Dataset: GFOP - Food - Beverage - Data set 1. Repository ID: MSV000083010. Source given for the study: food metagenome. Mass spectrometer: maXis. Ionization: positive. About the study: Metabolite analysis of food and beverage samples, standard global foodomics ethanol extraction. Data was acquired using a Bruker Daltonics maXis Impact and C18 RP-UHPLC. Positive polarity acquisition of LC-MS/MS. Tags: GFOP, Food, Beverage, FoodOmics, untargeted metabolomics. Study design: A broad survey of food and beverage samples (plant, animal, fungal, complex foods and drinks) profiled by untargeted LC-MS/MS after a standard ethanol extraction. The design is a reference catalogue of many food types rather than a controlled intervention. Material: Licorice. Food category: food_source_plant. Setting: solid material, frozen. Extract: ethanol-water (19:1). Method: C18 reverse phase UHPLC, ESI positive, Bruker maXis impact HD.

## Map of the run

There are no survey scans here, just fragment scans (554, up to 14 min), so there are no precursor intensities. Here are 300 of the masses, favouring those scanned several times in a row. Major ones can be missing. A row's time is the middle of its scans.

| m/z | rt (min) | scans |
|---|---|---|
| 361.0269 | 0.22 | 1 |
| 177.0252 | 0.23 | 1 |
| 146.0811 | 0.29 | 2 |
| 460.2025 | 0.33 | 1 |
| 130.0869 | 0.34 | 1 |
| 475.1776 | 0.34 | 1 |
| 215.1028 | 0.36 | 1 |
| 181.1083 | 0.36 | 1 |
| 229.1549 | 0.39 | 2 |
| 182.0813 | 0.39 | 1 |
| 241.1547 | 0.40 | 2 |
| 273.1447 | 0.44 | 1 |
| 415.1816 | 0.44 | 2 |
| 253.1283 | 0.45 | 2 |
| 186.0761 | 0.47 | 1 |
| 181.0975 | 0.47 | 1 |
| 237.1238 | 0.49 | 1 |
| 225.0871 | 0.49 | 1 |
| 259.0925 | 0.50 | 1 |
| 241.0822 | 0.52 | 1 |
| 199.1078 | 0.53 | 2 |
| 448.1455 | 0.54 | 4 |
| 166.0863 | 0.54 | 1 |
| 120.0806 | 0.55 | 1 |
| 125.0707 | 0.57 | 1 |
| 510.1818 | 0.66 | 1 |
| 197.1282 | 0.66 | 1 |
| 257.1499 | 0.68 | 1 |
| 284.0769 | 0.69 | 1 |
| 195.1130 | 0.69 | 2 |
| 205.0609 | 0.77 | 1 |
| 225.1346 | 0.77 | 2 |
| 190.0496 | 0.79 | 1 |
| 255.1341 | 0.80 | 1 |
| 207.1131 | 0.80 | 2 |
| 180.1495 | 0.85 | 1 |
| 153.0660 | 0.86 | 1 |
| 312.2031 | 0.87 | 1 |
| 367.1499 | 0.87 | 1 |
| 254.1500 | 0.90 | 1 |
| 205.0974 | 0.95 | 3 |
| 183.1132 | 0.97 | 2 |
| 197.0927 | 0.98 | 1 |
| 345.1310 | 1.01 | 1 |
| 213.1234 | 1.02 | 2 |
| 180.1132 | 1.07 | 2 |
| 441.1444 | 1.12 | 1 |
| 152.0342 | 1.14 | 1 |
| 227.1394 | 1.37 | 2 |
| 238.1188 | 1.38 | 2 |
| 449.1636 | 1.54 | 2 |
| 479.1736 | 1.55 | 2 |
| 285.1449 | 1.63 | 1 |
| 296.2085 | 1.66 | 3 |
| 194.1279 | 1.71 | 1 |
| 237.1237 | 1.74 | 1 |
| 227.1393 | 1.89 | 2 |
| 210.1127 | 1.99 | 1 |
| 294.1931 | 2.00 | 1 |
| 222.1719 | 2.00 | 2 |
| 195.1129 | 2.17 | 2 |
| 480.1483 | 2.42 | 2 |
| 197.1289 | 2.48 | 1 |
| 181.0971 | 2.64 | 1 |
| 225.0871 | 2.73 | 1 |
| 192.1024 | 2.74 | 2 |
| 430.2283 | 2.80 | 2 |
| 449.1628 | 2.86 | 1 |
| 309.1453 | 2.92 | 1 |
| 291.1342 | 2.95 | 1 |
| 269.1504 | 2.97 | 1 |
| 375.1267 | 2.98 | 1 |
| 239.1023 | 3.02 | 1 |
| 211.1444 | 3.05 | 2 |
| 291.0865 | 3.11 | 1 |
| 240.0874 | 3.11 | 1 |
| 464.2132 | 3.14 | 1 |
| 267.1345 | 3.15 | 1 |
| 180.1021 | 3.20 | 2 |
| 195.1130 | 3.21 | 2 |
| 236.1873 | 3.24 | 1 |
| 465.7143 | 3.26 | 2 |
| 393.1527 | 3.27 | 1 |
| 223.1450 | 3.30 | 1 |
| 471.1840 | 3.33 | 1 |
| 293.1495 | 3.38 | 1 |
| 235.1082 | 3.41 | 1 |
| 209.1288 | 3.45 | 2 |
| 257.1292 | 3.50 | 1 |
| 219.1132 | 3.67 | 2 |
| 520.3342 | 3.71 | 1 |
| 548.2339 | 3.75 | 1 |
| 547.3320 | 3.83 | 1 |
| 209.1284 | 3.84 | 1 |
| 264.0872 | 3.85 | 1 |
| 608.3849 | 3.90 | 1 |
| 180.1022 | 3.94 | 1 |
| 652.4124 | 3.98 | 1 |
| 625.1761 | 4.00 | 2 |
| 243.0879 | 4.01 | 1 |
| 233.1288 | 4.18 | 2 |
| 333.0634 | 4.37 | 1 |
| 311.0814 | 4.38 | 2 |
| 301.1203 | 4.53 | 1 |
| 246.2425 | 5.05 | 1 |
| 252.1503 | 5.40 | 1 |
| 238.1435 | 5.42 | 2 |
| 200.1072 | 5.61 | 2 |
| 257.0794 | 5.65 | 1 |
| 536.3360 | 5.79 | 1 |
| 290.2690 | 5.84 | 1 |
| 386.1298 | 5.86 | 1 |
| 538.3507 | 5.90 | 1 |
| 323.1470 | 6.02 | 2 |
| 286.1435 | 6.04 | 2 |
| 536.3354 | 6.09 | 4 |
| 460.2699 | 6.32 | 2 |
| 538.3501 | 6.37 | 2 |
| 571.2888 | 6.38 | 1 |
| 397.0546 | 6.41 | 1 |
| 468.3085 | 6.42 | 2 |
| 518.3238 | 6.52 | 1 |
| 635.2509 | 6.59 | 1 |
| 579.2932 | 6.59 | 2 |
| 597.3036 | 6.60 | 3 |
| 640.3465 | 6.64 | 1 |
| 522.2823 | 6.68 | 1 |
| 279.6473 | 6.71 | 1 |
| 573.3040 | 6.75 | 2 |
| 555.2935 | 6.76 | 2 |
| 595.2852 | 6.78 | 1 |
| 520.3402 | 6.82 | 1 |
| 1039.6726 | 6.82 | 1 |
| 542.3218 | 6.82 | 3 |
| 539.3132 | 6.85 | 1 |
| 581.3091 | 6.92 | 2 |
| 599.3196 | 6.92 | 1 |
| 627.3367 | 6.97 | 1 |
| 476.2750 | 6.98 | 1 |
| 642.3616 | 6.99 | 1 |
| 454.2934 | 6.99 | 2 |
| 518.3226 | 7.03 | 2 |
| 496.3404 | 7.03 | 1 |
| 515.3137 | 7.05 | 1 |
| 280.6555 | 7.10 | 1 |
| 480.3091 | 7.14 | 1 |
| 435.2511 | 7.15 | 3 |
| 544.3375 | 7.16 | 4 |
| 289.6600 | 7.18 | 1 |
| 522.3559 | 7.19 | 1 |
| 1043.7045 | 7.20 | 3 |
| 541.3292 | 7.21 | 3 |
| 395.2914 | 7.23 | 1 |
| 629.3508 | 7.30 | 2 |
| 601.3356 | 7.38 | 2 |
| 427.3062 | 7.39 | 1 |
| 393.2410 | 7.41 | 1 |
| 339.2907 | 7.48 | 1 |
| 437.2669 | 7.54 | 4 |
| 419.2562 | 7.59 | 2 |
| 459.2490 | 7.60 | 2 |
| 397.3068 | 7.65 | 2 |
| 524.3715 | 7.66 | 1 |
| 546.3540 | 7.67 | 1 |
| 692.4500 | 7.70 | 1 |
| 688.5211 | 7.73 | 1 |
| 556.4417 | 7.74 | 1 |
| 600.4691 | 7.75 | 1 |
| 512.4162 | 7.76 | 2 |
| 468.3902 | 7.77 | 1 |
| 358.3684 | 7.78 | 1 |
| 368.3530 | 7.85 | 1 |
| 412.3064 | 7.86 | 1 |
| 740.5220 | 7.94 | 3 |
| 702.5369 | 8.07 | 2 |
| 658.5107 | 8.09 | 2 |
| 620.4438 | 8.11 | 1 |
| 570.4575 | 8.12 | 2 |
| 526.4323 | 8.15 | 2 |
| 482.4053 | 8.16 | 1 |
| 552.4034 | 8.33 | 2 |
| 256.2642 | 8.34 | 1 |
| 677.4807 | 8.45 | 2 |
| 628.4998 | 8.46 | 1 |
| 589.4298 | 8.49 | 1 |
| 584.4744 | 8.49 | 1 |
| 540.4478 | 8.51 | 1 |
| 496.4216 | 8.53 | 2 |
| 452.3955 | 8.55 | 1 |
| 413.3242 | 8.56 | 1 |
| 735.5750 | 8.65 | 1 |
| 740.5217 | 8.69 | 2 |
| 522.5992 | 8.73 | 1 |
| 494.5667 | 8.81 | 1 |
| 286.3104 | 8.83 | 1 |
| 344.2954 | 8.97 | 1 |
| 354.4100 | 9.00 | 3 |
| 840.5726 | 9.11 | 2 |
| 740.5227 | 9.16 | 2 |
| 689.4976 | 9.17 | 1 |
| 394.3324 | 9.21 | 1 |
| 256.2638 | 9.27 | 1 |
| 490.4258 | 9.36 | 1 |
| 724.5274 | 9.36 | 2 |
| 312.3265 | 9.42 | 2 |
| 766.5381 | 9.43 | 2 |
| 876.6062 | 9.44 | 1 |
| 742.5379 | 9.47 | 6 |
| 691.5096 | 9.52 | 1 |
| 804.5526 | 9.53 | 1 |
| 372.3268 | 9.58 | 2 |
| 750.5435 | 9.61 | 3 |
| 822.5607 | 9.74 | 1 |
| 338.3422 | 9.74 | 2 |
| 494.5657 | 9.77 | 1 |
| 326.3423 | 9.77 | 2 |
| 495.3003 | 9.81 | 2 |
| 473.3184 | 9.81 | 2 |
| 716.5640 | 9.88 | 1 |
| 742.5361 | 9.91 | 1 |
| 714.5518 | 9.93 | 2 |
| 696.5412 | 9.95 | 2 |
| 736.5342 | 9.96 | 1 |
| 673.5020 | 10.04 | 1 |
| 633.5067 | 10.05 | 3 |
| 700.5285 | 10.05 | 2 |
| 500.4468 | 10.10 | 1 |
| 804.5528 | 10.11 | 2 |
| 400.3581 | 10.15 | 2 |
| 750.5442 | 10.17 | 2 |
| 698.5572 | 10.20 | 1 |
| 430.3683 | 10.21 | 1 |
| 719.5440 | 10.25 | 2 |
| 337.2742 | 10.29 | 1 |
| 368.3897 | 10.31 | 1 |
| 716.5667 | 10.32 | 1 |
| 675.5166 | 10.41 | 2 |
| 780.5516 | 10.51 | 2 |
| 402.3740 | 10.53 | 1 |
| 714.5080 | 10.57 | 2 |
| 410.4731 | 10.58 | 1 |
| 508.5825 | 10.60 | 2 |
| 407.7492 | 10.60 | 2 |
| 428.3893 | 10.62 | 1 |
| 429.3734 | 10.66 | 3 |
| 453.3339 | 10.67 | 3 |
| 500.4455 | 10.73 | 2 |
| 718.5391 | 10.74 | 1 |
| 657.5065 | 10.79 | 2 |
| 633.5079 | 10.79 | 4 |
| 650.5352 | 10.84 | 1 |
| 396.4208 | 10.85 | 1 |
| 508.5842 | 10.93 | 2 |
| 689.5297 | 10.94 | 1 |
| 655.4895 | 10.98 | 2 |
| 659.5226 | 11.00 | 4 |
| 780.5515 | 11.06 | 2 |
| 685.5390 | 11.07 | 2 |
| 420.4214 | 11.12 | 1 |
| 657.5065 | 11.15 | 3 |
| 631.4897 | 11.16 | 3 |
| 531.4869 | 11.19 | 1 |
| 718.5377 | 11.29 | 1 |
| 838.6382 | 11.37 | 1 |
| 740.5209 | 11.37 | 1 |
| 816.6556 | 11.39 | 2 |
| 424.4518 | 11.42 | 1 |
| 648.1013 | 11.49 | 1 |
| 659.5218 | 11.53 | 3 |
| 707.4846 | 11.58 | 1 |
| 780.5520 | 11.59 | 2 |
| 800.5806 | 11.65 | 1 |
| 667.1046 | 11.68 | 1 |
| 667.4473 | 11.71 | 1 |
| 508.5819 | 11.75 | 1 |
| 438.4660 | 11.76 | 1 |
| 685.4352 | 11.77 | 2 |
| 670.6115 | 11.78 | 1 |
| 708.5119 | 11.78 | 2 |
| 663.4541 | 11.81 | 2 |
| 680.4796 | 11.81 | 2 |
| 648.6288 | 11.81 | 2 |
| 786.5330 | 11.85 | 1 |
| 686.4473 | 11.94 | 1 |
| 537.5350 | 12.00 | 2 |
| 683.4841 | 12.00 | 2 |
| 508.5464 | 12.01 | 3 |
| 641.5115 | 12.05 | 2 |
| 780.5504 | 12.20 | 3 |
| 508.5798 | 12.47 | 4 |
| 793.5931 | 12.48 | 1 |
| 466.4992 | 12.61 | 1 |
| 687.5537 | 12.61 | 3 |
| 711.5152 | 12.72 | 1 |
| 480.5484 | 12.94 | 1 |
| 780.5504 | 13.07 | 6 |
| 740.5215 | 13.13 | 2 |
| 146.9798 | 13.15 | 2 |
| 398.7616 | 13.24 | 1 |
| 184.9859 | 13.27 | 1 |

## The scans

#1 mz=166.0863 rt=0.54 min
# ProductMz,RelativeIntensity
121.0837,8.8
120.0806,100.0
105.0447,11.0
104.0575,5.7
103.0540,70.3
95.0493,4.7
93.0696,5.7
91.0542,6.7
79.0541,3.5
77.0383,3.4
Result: Level 2: Phenylalanine | C9H11NO2 | [M+H]+ | NC(Cc1ccccc1)C(=O)O. Class: Organic acids and derivatives / Carboxylic acids and derivatives.
Peaks: 120.0806 C8H10N+ phenylalanine immonium | 103.0540 C8H7+ loss of CH5NO2 | 95.0493 C6H7O+ loss of C3H5NO | 93.0696 C7H9+ loss of C2H3NO2 | 91.0542 C7H7+ benzyl/tropylium | 79.0541 C6H7+ loss of C3H5NO2

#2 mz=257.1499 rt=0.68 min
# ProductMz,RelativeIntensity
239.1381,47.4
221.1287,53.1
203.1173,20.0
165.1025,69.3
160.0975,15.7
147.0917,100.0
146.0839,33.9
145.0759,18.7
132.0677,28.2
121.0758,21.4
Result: Tentatively 4-[5-(3,4-dihydroxybutyl)pyrazin-2-yl]butane-1,2-diol, OCC(O)CCc1cnc(CCC(O)CO)cn1 or a related isomer (C12H20N2O4, [M+H]+). Estimated probability 0.50. Likely class: Diazines.
Peaks: 239.1381 C12H19N2O3+ loss of H2O | 221.1287 C12H17N2O2+ loss of 2 H2O | 203.1173 C12H15N2O+ loss of 3 H2O | 165.1025 C9H13N2O+ loss of C3H8O3 | 160.0975 C7H14NO3+ loss of C5H7NO | 147.0917 C9H11N2+ | 146.0839 C9H10N2+• | 145.0759 C9H9N2+ | 132.0677 C8H8N2+• | 121.0758 C7H9N2+
Chance of each structure for C12H20N2O4 [M+H]+: 4-[5-(3,4-dihydroxybutyl)pyrazin-2-yl]butane-1,2-diol, OCC(O)CCc1cnc(CCC(O)CO)cn1 0.24 | none of these 0.76

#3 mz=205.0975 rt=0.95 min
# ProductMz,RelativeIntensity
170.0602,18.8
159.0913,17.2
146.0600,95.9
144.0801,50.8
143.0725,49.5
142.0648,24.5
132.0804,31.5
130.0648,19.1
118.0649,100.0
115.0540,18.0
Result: C11H12N2O2, seen as [M+H]+. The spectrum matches Tryptophan, NC(Cc1c[nH]c2ccccc12)C(=O)O (MSI level 2). Stereochemistry is not determined. Class: Indoles and derivatives.
Peaks: 170.0602 C11H8NO+ loss of H2O + NH3 | 159.0913 C10H11N2+ tryptophan immonium | 146.0600 C9H8NO+ loss of C2H5NO | 144.0801 C10H10N+ loss of CH3NO2 | 143.0725 C10H9N+• | 142.0648 C10H8N+ loss of CH5NO2 | 132.0804 C9H10N+ loss of C2H3NO2 | 130.0648 C9H8N+ indolylmethyl (quinolinium) | 118.0649 C8H8N+ loss of C3H5NO2 | 115.0540 C9H7+ loss of C2H6N2O2

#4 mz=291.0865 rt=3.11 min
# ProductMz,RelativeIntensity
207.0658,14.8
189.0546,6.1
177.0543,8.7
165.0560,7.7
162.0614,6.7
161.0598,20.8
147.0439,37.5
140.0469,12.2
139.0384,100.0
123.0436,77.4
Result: Putatively epicatechin (C15H14O6, [M+H]+): Oc1cc(O)c2c(c1)OC(c1ccc(O)c(O)c1)C(O)C2 Could also be 3`,4,4`,5,7-Pentahydroxyflavan (Oc1cc(O)c2c(c1)OC(c1ccc(O)c(O)c1)CC2O). Class: Phenylpropanoids and polyketides > Flavonoids.
Peaks: 207.0658 C11H11O4+ loss of C4H4O2 | 189.0546 C11H9O3+ | 177.0543 C10H9O3+ | 161.0598 C10H9O2+ | 147.0439 C9H7O2+ | 140.0469 C7H8O3+• | 139.0384 C7H7O3+ | 123.0436 C7H7O2+

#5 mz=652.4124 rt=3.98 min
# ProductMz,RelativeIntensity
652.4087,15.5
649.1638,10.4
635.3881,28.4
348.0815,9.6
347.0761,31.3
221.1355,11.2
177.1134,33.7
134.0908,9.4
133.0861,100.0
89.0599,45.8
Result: Tentatively HO-PEG14-OH, OCCOCCOCCOCCOCCOCCOCCOCCOCCOCCOCCOCCOCCOCCO (C28H58O15, [M+NH4]+). Estimated probability 0.59. Likely class: Organooxygen compounds.
Peaks: 652.4087 C28H62NO15+ (precursor) | 133.0861 C6H13O3+ | 89.0599 C4H9O2+
Chance of each structure for C28H58O15 [M+NH4]+: HO-PEG14-OH, OCCOCCOCCOCCOCCOCCOCCOCCOCCOCCOCCOCCOCCOCCO 0.59 | none of these 0.41

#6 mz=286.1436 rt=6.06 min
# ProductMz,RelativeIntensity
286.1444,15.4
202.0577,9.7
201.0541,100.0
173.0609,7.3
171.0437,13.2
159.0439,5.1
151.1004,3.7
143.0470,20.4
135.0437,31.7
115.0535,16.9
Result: Level 2: Piperine | C17H19NO3 | [M+H]+ | O=C(C=CC=Cc1ccc2c(c1)OCO2)N1CCCCC1. Compound class: Alkaloids and derivatives.
Peaks: 286.1444 C17H20NO3+ (precursor) | 201.0541 C12H9O3+ loss of C5H11N | 171.0437 C11H7O2+ | 159.0439 C10H7O2+ | 135.0437 C8H7O2+ | 115.0535 C9H7+

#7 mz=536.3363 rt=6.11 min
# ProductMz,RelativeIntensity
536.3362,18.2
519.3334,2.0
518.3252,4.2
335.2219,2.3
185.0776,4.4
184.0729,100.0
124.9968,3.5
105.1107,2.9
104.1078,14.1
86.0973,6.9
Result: Tentatively the lipid LPC 18:2;O (C26H50NO8P, [M+H]+). Estimated probability 0.94.
Peaks: 536.3362 C26H51NO8P+ (precursor) | 518.3252 C26H49NO7P+ loss of H2O | 184.0729 C5H15NO4P+

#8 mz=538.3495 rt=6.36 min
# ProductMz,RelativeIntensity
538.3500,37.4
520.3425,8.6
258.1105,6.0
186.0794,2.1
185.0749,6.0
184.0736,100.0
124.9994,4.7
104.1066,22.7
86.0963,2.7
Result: Likely the lipid LPC 18:1;O (C26H52NO8P, [M+H]+). Estimated probability 0.90.
Peaks: 538.3500 C26H53NO8P+ (precursor) | 258.1105 C8H21NO6P+ | 184.0736 C5H15NO4P+ | 124.9994 C2H6O4P+ | 104.1066 C5H14NO+

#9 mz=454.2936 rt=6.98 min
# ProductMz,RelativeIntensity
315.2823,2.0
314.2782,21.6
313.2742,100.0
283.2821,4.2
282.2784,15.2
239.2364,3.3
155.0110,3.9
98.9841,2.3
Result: lysophosphatidylethanolamine; LPE 16:0; C21H44NO7P; [M+H]+.
Peaks: 313.2742 C19H37O3+ | 282.2784 C18H36NO+

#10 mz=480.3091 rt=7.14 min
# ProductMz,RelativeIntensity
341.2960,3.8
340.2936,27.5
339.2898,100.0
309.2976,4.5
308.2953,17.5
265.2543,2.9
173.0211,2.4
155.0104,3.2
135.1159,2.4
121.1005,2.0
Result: Lipid: LPE 18:1 (C23H46NO7P, [M+H]+).
Peaks: 339.2898 C21H39O3+ | 308.2953 C20H38NO+

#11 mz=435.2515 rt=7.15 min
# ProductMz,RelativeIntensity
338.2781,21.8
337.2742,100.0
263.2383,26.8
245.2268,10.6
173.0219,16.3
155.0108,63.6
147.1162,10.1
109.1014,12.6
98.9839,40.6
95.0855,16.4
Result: Tentatively the lipid LPA 18:2 (C21H39O7P, [M+H]+). Estimated probability 0.58.
Peaks: 337.2742 C21H37O3+ loss of H3PO4 | 245.2268 C18H29+ | 155.0108 C3H8O5P+ | 147.1162 C11H15+ | 109.1014 C8H13+ | 98.9839 H4O4P+ | 95.0855 C7H11+

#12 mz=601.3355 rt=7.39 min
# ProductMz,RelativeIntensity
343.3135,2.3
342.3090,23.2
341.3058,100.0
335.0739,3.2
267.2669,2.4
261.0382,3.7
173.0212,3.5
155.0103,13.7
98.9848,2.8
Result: Likely the lipid LPI 18:0 (C27H53O12P, [M+H]+). Estimated probability 0.78.
Peaks: 341.3058 C21H41O3+ | 155.0103 C3H8O5P+

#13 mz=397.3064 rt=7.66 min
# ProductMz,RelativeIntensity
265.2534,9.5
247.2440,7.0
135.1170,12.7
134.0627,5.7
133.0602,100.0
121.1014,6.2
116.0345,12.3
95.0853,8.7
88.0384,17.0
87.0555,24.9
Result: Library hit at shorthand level: FA 18:1 amide of asparagine | C22H40N2O4 | [M+H]+. The chain is known only by its carbons and double bonds. Class: N-acyl amide.
Peaks: 135.1170 C10H15+ | 133.0602 C4H9N2O3+ | 121.1014 C9H13+ | 116.0345 C4H6NO3+ | 95.0853 C7H11+ | 88.0384 C3H6NO2+ | 87.0555 C3H7N2O+

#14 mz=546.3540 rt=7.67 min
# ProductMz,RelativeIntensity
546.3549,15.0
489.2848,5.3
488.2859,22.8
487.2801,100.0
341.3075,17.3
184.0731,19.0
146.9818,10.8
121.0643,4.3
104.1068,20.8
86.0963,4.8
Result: [M+Na]+ of C26H54NO7P. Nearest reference: LPC 18:0; the fit is partial. The spectrum gives chain length, not branching or attachment site. Compound class: lysophosphatidylcholine.
Peaks: 546.3549 C26H54NNaO7P+ (precursor) | 487.2801 C23H45NaO7P+ loss of C3H9N | 341.3075 C24H39N+• | 146.9818 C2H5NaO4P+ | 104.1068 C5H14NO+ | 86.0963 C5H12N+

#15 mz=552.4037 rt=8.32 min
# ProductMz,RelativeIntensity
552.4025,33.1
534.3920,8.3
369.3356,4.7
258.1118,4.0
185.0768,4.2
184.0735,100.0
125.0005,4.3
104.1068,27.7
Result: LPC 20:0, C28H58NO7P, [M+H]+; lysophosphatidylcholine by its class-specific fragments.
Peaks: 552.4025 C28H59NO7P+ (precursor) | 534.3920 C28H57NO6P+ loss of H2O | 369.3356 C23H45O3+ | 184.0735 C5H15NO4P+ | 125.0005 C2H6O4P+ | 104.1068 C5H14NO+

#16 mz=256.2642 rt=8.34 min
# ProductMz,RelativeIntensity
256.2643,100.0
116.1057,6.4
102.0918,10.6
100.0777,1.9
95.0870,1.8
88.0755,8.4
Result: Likely Palmitamide, CCCCCCCCCCCCCCCC(N)=O or a close isomer (C16H33NO, [M+H]+). Estimated probability 0.77. Likely class: Fatty Acyls.
Peaks: 256.2643 C16H34NO+ (precursor) | 102.0918 C5H12NO+ | 88.0755 C4H10NO+

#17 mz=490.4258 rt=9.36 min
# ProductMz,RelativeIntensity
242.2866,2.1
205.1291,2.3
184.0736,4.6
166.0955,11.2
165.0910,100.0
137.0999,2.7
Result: Tentatively alpha-TOCHOPHERYL ACETATE, CC(=O)Oc1c(C)c(C)c2c(c1C)CCC(C)(CCCC(C)CCCC(C)CCCC(C)C)O2 or a related isomer (C31H52O3, [M+NH4]+). Estimated probability 0.60.
Peaks: 165.0910 C10H13O2+
Chance of each structure for C31H52O3 [M+NH4]+: alpha-TOCHOPHERYL ACETATE, CC(=O)Oc1c(C)c(C)c2c(c1C)CCC(C)(CCCC(C)CCCC(C)CCCC(C)C)O2 0.36 | Cc1c(C)c2c(c(C)c1O)CCC(C)(C(CC=O)CCC(C)CCCC(C)CCCC(C)C)O2 0.23 | CCCCCCCCCCCCCCCCC1(C)CCc2c(C)c(OC(C)=O)c(C)c(C)c2O1 0.08 | C=C(CCCC(C)CCCC(C)CCCC(C)C)CCc1c(C)c(OC(C)=O)c(C)c(C)c1O 0.07 | CC(=O)Oc1c(C)c(C)c2c(c1C)CCC(C)(CCCCC(C)CCCC(C)CCC(C)C)O2 0.05 | none of these 0.21

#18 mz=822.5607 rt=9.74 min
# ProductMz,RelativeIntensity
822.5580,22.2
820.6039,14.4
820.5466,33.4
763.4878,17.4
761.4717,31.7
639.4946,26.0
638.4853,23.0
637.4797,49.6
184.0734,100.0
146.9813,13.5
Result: Tentatively the lipid PC 38:6;O (C46H80NO9P, [M+H]+). Estimated probability 0.54.
Peaks: 822.5580 C46H81NO9P+ (precursor) | 763.4878 C43H72O9P+ loss of C3H9N | 639.4946 C34H72O8P+ | 184.0734 C5H15NO4P+

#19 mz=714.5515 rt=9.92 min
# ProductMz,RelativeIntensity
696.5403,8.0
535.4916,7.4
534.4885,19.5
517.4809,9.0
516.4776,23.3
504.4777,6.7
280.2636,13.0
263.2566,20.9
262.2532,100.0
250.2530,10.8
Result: Tentatively the lipid HexCer 34:2;O3 (C40H75NO9, [M+H]+). Estimated probability 0.53.
Peaks: 696.5403 C40H74NO8+ loss of H2O | 534.4885 C34H64NO3+ | 516.4776 C34H62NO2+ | 504.4777 C33H62NO2+ | 280.2636 C18H34NO+ | 262.2532 C18H32N+ | 250.2530 C17H32N+

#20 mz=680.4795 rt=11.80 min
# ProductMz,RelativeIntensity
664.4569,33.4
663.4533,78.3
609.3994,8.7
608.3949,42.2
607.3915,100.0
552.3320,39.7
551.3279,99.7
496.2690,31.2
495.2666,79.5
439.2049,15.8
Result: Likely Tris(2,4-di-tert-butylphenyl)phosphate, CC(C)(C)c1ccc(OP(=O)(Oc2ccc(C(C)(C)C)cc2C(C)(C)C)Oc2ccc(C(C)(C)C)cc2C(C)(C)C)c(C(C)(C)C)c1 (C42H63O4P, [M+NH4]+). Estimated probability 0.80. Likely class: Organic phosphoric acids and derivatives.
Peaks: 663.4533 C42H64O4P+ loss of NH3 | 607.3915 C38H56O4P+ loss of C4H11N | 551.3279 C34H48O4P+ | 495.2666 C30H40O4P+
Chance of each structure for C42H63O4P [M+NH4]+: Tris(2,4-di-tert-butylphenyl)phosphate, CC(C)(C)c1ccc(OP(=O)(Oc2ccc(C(C)(C)C)cc2C(C)(C)C)Oc2ccc(C(C)(C)C)cc2C(C)(C)C)c(C(C)(C)C)c1 0.80 | none of these 0.20

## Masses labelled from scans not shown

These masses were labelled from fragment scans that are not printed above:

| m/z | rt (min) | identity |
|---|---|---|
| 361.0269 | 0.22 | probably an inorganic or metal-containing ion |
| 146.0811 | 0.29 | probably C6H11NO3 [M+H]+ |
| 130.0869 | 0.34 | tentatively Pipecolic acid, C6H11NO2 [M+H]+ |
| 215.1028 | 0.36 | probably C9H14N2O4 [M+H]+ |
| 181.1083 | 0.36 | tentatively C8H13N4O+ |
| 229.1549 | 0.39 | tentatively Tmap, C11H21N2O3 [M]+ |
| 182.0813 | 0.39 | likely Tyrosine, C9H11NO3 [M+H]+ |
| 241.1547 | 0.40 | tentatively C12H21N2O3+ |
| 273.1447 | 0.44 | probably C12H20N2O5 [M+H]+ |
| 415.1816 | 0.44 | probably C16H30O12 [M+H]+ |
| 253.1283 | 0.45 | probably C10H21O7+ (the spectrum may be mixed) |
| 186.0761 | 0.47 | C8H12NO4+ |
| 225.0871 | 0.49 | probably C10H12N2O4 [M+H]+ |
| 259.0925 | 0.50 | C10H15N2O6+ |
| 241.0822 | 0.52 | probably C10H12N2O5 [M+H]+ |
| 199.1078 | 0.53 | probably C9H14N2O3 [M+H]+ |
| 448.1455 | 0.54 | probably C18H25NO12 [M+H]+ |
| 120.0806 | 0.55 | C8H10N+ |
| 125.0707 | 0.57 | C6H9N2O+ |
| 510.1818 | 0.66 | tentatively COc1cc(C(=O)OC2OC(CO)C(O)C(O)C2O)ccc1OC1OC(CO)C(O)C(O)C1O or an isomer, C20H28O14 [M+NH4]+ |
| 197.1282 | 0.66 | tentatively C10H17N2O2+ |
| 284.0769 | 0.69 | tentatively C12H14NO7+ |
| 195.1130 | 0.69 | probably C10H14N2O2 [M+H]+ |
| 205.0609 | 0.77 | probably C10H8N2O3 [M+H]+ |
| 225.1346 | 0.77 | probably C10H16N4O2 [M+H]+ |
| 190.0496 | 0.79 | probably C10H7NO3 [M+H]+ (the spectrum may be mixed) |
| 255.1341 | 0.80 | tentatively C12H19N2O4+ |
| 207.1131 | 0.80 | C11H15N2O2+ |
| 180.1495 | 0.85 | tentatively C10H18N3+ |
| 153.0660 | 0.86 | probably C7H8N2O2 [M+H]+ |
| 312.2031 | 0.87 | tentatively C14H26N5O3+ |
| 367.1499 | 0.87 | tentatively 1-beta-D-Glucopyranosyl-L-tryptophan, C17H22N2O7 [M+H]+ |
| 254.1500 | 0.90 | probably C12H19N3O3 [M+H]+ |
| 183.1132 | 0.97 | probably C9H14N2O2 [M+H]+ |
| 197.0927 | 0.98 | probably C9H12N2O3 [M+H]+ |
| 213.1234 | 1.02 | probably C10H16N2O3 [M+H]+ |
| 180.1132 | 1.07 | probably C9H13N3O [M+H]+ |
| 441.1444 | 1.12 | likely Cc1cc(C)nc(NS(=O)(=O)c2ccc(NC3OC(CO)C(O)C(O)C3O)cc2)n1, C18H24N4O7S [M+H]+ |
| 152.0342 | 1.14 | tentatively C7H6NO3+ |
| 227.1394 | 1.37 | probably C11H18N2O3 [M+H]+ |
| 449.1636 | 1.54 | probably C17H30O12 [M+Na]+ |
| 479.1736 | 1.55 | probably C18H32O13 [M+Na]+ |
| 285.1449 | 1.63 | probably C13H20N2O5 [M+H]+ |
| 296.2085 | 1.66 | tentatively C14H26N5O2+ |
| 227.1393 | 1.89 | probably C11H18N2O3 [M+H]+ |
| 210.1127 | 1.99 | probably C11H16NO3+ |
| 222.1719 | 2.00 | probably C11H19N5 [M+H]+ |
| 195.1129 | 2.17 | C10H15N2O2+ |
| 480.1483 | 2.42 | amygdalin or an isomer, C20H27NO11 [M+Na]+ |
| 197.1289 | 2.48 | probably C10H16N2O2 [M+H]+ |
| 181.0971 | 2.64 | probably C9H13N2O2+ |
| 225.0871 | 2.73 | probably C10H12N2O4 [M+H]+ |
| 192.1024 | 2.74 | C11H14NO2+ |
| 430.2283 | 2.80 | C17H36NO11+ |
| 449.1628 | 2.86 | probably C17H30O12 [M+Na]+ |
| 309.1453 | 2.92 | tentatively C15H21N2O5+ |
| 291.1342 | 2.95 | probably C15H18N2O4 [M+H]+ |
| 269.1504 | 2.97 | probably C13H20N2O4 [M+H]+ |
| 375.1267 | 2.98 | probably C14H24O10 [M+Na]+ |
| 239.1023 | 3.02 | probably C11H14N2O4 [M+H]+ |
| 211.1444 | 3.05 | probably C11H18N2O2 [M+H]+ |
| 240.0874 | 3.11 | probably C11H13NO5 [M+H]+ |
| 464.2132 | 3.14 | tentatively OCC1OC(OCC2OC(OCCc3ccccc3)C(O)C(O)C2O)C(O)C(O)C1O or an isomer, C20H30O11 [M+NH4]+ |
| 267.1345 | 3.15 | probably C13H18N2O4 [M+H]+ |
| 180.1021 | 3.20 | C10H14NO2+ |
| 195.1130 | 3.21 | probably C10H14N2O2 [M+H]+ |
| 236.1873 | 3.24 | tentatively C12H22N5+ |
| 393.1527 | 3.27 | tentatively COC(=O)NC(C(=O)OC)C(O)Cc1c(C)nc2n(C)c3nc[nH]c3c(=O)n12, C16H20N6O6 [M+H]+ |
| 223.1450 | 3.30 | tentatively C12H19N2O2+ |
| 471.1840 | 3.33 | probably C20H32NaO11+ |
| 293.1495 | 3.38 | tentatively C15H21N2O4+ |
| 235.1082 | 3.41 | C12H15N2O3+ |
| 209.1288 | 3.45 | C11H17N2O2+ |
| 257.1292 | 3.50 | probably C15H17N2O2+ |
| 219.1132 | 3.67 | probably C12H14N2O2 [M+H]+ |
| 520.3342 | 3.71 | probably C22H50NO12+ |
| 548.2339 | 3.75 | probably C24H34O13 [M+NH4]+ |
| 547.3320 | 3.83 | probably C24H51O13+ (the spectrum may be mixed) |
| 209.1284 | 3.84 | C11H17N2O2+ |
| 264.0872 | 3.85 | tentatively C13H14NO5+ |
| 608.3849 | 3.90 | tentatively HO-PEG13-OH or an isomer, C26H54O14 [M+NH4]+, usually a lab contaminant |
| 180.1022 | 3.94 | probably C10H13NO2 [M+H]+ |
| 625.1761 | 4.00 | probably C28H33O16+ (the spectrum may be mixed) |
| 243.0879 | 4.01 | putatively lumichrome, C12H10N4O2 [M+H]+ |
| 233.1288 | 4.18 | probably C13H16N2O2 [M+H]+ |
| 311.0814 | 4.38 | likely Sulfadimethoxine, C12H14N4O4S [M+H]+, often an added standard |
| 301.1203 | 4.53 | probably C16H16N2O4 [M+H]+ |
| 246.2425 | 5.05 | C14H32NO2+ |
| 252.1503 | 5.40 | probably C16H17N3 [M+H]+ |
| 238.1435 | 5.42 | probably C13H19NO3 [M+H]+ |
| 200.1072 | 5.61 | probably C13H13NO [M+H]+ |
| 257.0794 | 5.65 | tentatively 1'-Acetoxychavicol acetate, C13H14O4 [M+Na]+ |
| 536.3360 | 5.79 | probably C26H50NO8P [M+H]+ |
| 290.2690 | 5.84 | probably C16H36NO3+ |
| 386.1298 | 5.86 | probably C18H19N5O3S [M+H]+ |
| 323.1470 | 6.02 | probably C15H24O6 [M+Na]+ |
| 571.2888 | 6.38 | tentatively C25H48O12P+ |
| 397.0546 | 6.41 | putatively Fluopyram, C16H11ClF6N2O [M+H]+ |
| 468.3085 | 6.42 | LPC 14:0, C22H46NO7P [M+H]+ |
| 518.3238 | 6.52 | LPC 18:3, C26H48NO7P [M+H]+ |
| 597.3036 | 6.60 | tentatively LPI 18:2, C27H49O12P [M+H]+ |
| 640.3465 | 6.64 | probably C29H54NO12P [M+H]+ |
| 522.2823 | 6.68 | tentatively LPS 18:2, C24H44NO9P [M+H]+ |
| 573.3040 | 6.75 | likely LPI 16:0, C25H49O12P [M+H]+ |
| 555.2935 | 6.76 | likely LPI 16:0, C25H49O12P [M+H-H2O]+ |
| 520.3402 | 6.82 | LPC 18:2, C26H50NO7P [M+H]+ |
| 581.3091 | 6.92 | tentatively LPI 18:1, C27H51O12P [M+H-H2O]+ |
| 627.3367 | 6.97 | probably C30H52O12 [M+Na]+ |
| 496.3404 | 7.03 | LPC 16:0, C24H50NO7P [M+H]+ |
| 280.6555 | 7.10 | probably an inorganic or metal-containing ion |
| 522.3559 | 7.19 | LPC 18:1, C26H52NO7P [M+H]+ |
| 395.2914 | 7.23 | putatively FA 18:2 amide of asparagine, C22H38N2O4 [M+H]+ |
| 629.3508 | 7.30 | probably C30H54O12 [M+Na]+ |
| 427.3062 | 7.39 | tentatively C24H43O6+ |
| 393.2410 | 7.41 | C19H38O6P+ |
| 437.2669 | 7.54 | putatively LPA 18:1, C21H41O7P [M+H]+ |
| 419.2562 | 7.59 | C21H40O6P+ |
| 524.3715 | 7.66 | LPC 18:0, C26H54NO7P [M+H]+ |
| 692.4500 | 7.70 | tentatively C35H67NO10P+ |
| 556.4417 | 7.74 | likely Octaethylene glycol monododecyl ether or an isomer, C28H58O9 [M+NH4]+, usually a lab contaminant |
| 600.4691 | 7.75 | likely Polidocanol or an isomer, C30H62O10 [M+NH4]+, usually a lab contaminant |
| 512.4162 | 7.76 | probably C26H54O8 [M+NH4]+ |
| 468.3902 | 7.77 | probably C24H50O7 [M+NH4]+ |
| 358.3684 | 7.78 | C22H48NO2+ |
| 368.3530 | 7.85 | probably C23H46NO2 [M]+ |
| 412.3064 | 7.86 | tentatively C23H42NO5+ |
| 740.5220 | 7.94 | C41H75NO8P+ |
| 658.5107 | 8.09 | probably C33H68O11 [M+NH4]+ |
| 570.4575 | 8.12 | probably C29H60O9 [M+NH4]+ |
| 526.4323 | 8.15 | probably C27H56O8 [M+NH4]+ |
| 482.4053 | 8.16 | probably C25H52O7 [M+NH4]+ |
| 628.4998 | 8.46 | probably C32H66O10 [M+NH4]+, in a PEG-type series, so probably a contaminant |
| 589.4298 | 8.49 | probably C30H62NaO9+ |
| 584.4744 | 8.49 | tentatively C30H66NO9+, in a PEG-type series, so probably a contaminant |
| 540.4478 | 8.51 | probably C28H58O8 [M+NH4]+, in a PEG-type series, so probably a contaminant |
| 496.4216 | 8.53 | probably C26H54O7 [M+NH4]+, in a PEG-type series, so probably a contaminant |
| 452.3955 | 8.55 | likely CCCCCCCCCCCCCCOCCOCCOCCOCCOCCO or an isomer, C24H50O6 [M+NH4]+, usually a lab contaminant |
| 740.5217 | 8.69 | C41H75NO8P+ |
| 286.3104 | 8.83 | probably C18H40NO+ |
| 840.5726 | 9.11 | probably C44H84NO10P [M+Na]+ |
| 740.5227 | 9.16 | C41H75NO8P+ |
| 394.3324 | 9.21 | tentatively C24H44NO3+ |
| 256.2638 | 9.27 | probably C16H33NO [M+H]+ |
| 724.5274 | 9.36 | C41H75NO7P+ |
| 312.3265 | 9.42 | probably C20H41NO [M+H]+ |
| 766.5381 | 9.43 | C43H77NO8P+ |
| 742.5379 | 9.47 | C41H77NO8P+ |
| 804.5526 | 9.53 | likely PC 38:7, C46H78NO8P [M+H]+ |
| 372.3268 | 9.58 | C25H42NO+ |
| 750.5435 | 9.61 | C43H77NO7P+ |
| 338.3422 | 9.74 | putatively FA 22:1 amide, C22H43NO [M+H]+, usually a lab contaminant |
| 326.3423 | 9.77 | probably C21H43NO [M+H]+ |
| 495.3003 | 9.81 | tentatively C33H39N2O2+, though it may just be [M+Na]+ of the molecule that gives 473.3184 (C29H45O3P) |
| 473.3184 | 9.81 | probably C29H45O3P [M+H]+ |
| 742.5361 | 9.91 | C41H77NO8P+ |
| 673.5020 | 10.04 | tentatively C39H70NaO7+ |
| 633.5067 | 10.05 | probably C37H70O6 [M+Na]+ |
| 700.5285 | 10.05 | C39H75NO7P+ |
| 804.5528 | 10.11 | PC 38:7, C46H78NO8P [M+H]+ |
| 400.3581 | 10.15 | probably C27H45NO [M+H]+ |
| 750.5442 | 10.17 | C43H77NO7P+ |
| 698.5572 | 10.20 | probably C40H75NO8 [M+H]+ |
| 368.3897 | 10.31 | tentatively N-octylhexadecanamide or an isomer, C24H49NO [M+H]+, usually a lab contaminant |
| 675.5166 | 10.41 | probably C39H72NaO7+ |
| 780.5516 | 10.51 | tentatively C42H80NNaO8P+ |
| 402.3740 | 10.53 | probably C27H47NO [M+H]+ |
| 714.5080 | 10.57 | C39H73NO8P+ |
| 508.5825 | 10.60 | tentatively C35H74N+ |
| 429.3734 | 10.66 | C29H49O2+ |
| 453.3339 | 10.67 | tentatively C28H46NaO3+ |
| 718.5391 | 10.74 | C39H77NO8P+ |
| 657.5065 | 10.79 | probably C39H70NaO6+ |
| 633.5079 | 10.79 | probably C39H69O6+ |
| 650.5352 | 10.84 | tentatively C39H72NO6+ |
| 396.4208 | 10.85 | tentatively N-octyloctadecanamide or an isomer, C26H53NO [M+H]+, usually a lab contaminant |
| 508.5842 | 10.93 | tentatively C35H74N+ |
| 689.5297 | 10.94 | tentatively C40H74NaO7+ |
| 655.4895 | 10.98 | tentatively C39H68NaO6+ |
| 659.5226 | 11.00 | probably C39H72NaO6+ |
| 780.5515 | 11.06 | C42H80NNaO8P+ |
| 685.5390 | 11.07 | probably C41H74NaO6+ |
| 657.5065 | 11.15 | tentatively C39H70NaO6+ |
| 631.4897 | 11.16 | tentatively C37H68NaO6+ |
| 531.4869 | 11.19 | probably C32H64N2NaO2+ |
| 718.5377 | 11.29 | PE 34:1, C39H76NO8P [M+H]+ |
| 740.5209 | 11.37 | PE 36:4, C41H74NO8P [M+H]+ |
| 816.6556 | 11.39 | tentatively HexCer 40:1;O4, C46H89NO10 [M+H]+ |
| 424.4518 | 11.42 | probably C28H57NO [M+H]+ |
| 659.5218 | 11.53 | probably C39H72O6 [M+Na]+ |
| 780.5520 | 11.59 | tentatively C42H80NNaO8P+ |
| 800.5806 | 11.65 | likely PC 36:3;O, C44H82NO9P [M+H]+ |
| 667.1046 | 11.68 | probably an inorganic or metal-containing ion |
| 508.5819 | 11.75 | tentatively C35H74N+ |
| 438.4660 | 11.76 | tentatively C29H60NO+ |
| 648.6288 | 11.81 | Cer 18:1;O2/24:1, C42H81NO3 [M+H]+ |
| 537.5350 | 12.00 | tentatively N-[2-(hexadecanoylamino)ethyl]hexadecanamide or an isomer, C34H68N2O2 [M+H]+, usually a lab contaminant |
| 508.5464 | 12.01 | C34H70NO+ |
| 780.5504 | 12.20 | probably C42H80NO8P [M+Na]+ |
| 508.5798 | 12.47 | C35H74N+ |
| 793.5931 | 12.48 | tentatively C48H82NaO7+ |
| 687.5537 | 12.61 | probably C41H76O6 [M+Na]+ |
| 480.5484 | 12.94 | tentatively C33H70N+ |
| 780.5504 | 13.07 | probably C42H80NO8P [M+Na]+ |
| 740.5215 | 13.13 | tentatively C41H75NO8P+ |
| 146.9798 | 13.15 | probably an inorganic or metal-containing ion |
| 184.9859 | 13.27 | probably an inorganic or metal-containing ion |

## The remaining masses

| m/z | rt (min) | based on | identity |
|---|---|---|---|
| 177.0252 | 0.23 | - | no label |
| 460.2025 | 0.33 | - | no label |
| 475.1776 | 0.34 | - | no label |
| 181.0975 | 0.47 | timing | probably [M+H-H2O]+ of the molecule that gives 199.1078 (C9H14N2O3) |
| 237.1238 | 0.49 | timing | probably [M+H-2H2O]+ of the molecule that gives 273.1447 (C12H20N2O5) |
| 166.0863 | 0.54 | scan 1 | putatively Phenylalanine, C9H11NO2 [M+H]+ |
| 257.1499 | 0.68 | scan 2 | tentatively 4-[5-(3,4-dihydroxybutyl)pyrazin-2-yl]butane-1,2-diol or an isomer, C12H20N2O4 [M+H]+ |
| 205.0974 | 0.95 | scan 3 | putatively Tryptophan, C11H12N2O2 [M+H]+ |
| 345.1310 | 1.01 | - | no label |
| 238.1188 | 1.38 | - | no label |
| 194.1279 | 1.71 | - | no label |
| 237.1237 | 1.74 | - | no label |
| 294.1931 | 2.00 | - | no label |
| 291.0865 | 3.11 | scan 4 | putatively epicatechin or an isomer, C15H14O6 [M+H]+ |
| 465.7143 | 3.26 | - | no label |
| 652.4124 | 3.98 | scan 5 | tentatively HO-PEG14-OH, C28H58O15 [M+NH4]+, usually a lab contaminant |
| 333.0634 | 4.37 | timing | probably [M+Na]+ of the molecule that gives 311.0814 (likely Sulfadimethoxine), often an added standard |
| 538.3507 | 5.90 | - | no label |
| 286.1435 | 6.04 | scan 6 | putatively Piperine, C17H19NO3 [M+H]+ |
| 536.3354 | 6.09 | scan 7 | tentatively LPC 18:2;O, C26H50NO8P [M+H]+ |
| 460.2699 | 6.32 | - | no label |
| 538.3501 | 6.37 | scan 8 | likely LPC 18:1;O, C26H52NO8P [M+H]+ |
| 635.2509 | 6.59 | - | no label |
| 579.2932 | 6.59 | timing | probably [M+H-H2O]+ of the molecule that gives 597.3036 (tentatively LPI 18:2) |
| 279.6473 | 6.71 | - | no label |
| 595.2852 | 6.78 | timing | probably [M+Na]+ of the molecule that gives 573.3040 (likely LPI 16:0) |
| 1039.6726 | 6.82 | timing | probably [2M+H]+ of the molecule that gives 520.3402 (LPC 18:2) |
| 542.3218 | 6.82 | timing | probably [M+Na]+ of the molecule that gives 520.3402 (LPC 18:2) |
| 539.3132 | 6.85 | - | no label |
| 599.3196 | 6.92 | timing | probably [M+H]+ of the molecule that gives 581.3091 (tentatively LPI 18:1) |
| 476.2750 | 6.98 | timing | probably [M+Na]+ of the molecule that gives 454.2934 (LPE 16:0) |
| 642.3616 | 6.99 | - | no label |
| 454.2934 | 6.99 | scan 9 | LPE 16:0, C21H44NO7P [M+H]+ |
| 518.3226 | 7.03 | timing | probably [M+Na]+ of the molecule that gives 496.3404 (LPC 16:0) |
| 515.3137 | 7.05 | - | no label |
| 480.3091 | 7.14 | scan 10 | LPE 18:1, C23H46NO7P [M+H]+ |
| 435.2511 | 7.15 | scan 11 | tentatively LPA 18:2, C21H39O7P [M+H]+ |
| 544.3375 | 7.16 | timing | probably [M+Na]+ of the molecule that gives 522.3559 (LPC 18:1) |
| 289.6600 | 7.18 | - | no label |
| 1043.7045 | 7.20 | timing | probably [2M+H]+ of the molecule that gives 522.3559 (LPC 18:1) |
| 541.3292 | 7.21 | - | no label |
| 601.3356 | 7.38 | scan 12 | likely LPI 18:0, C27H53O12P [M+H]+ |
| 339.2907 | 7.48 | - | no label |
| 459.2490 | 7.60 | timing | probably [M+Na]+ of the molecule that gives 437.2669 (putatively LPA 18:1) |
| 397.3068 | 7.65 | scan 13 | putatively FA 18:1 amide of asparagine, C22H40N2O4 [M+H]+ |
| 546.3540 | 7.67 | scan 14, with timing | probably [M+Na]+ of the molecule that gives 524.3715 (LPC 18:0) |
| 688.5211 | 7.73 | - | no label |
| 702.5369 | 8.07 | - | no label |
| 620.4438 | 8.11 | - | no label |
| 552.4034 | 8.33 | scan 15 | LPC 20:0, C28H58NO7P [M+H]+ |
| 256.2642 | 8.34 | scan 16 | likely Palmitamide or an isomer, C16H33NO [M+H]+, usually a lab contaminant |
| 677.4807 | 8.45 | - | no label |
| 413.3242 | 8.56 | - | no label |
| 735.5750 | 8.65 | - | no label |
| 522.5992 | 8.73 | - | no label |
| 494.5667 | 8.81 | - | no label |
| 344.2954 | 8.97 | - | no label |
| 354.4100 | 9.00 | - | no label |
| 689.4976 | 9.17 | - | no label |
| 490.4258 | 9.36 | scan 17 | tentatively alpha-TOCHOPHERYL ACETATE or an isomer, C31H52O3 [M+NH4]+ |
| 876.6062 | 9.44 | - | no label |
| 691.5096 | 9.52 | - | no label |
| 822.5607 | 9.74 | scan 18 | tentatively PC 38:6;O, C46H80NO9P [M+H]+ |
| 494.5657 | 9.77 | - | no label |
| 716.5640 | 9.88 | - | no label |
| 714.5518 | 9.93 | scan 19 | tentatively HexCer 34:2;O3, C40H75NO9 [M+H]+ |
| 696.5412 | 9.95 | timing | probably [M+H-H2O]+ of the molecule that gives 714.5518 (tentatively HexCer 34:2;O3) |
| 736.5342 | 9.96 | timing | probably [M+Na]+ of the molecule that gives 714.5518 (tentatively HexCer 34:2;O3) |
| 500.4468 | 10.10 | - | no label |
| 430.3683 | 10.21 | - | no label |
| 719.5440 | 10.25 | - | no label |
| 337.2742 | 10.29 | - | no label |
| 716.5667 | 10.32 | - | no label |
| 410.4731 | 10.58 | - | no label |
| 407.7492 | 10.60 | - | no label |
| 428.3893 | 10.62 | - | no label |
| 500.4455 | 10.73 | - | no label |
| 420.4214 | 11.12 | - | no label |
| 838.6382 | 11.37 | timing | probably [M+Na]+ of the molecule that gives 816.6556 (tentatively HexCer 40:1;O4) |
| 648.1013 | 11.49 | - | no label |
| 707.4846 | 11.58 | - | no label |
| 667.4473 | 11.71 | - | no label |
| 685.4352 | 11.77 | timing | probably [M+Na]+ of the molecule that gives 680.4796 (likely Tris(2,4-di-tert-butylphenyl)phosphate), usually a lab contaminant |
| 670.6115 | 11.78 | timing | probably [M+Na]+ of the molecule that gives 648.6288 (Cer 18:1;O2/24:1) |
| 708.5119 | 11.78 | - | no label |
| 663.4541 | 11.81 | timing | probably [M+H]+ of the molecule that gives 680.4796 (likely Tris(2,4-di-tert-butylphenyl)phosphate), usually a lab contaminant |
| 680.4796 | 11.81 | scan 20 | likely Tris(2,4-di-tert-butylphenyl)phosphate, C42H63O4P [M+NH4]+, usually a lab contaminant |
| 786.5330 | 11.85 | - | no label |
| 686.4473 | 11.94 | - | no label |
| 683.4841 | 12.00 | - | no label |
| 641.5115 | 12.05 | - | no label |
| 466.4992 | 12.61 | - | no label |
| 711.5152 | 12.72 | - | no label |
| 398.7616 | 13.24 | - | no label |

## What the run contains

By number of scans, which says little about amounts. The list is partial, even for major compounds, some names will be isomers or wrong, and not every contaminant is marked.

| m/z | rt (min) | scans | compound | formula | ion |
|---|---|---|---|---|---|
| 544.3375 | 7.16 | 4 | LPC 18:1 | C26H52NO7P | probably [M+Na]+ |
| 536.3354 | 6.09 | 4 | tentatively LPC 18:2;O | C26H50NO8P | [M+H]+ |
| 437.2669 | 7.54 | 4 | putatively LPA 18:1 | C21H41O7P | [M+H]+ |
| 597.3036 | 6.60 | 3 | tentatively LPI 18:2 | C27H49O12P | [M+H]+ |
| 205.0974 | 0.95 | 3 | putatively Tryptophan | C11H12N2O2 | [M+H]+ |
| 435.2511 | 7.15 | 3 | tentatively LPA 18:2 | C21H39O7P | [M+H]+ |
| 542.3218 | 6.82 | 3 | LPC 18:2 | C26H50NO7P | probably [M+Na]+ |
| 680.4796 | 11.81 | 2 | likely Tris(2,4-di-tert-butylphenyl)phosphate, usually a lab contaminant | C42H63O4P | [M+NH4]+ |
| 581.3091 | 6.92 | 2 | tentatively LPI 18:1 | C27H51O12P | [M+H-H2O]+ |
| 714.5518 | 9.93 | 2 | tentatively HexCer 34:2;O3 | C40H75NO9 | [M+H]+ |
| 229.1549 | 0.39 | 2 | tentatively Tmap | C11H21N2O3 | [M]+ |
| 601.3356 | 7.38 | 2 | likely LPI 18:0 | C27H53O12P | [M+H]+ |
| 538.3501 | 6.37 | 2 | likely LPC 18:1;O | C26H52NO8P | [M+H]+ |
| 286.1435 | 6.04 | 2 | putatively Piperine | C17H19NO3 | [M+H]+ |
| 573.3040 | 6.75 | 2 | likely LPI 16:0 | C25H49O12P | [M+H]+ |
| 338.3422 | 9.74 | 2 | putatively FA 22:1 amide, usually a lab contaminant | C22H43NO | [M+H]+ |
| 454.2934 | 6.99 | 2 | LPE 16:0 | C21H44NO7P | [M+H]+ |
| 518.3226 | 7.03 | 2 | LPC 16:0 | C24H50NO7P | probably [M+Na]+ |
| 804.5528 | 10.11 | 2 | PC 38:7 | C46H78NO8P | [M+H]+ |
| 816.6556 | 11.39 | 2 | tentatively HexCer 40:1;O4 | C46H89NO10 | [M+H]+ |
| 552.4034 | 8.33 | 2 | LPC 20:0 | C28H58NO7P | [M+H]+ |
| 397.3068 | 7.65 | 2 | putatively FA 18:1 amide of asparagine | C22H40N2O4 | [M+H]+ |
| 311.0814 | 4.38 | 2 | likely Sulfadimethoxine, often an added standard | C12H14N4O4S | [M+H]+ |
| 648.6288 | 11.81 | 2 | Cer 18:1;O2/24:1 | C42H81NO3 | [M+H]+ |
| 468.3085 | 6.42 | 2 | LPC 14:0 | C22H46NO7P | [M+H]+ |
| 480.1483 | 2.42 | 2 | amygdalin or an isomer | C20H27NO11 | [M+Na]+ |
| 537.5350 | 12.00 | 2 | tentatively N-[2-(hexadecanoylamino)ethyl]hexadecanamide or an isomer, usually a lab contaminant | C34H68N2O2 | [M+H]+ |
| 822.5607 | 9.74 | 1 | tentatively PC 38:6;O | C46H80NO9P | [M+H]+ |
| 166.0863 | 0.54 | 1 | putatively Phenylalanine | C9H11NO2 | [M+H]+ |
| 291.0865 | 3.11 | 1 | putatively epicatechin or an isomer | C15H14O6 | [M+H]+ |
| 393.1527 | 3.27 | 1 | tentatively COC(=O)NC(C(=O)OC)C(O)Cc1c(C)nc2n(C)c3nc[nH]c3c(=O)n12 | C16H20N6O6 | [M+H]+ |
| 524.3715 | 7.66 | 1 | LPC 18:0 | C26H54NO7P | [M+H]+ |
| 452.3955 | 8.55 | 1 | likely CCCCCCCCCCCCCCOCCOCCOCCOCCOCCO or an isomer, usually a lab contaminant | C24H50O6 | [M+NH4]+ |
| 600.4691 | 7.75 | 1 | likely Polidocanol or an isomer, usually a lab contaminant | C30H62O10 | [M+NH4]+ |
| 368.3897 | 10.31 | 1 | tentatively N-octylhexadecanamide or an isomer, usually a lab contaminant | C24H49NO | [M+H]+ |
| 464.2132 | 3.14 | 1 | tentatively OCC1OC(OCC2OC(OCCc3ccccc3)C(O)C(O)C2O)C(O)C(O)C1O or an isomer | C20H30O11 | [M+NH4]+ |
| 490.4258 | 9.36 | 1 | tentatively alpha-TOCHOPHERYL ACETATE or an isomer | C31H52O3 | [M+NH4]+ |
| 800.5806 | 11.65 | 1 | likely PC 36:3;O | C44H82NO9P | [M+H]+ |
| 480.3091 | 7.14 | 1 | LPE 18:1 | C23H46NO7P | [M+H]+ |
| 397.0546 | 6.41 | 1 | putatively Fluopyram | C16H11ClF6N2O | [M+H]+ |
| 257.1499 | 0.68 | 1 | tentatively 4-[5-(3,4-dihydroxybutyl)pyrazin-2-yl]butane-1,2-diol or an isomer | C12H20N2O4 | [M+H]+ |
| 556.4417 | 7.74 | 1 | likely Octaethylene glycol monododecyl ether or an isomer, usually a lab contaminant | C28H58O9 | [M+NH4]+ |
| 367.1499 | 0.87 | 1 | tentatively 1-beta-D-Glucopyranosyl-L-tryptophan | C17H22N2O7 | [M+H]+ |
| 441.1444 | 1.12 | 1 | likely Cc1cc(C)nc(NS(=O)(=O)c2ccc(NC3OC(CO)C(O)C(O)C3O)cc2)n1 | C18H24N4O7S | [M+H]+ |
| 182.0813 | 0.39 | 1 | likely Tyrosine | C9H11NO3 | [M+H]+ |
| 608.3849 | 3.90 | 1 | tentatively HO-PEG13-OH or an isomer, usually a lab contaminant | C26H54O14 | [M+NH4]+ |
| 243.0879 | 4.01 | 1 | putatively lumichrome | C12H10N4O2 | [M+H]+ |
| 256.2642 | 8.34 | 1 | likely Palmitamide or an isomer, usually a lab contaminant | C16H33NO | [M+H]+ |
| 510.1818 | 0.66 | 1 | tentatively COc1cc(C(=O)OC2OC(CO)C(O)C(O)C2O)ccc1OC1OC(CO)C(O)C(O)C1O or an isomer | C20H28O14 | [M+NH4]+ |
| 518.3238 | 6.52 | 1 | LPC 18:3 | C26H48NO7P | [M+H]+ |
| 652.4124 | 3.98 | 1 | tentatively HO-PEG14-OH, usually a lab contaminant | C28H58O15 | [M+NH4]+ |
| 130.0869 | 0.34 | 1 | tentatively Pipecolic acid | C6H11NO2 | [M+H]+ |
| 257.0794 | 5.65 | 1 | tentatively 1'-Acetoxychavicol acetate | C13H14O4 | [M+Na]+ |
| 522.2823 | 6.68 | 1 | tentatively LPS 18:2 | C24H44NO9P | [M+H]+ |
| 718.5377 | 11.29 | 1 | PE 34:1 | C39H76NO8P | [M+H]+ |
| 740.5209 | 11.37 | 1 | PE 36:4 | C41H74NO8P | [M+H]+ |
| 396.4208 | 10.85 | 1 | tentatively N-octyloctadecanamide or an isomer, usually a lab contaminant | C26H53NO | [M+H]+ |
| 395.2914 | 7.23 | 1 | putatively FA 18:2 amide of asparagine | C22H38N2O4 | [M+H]+ |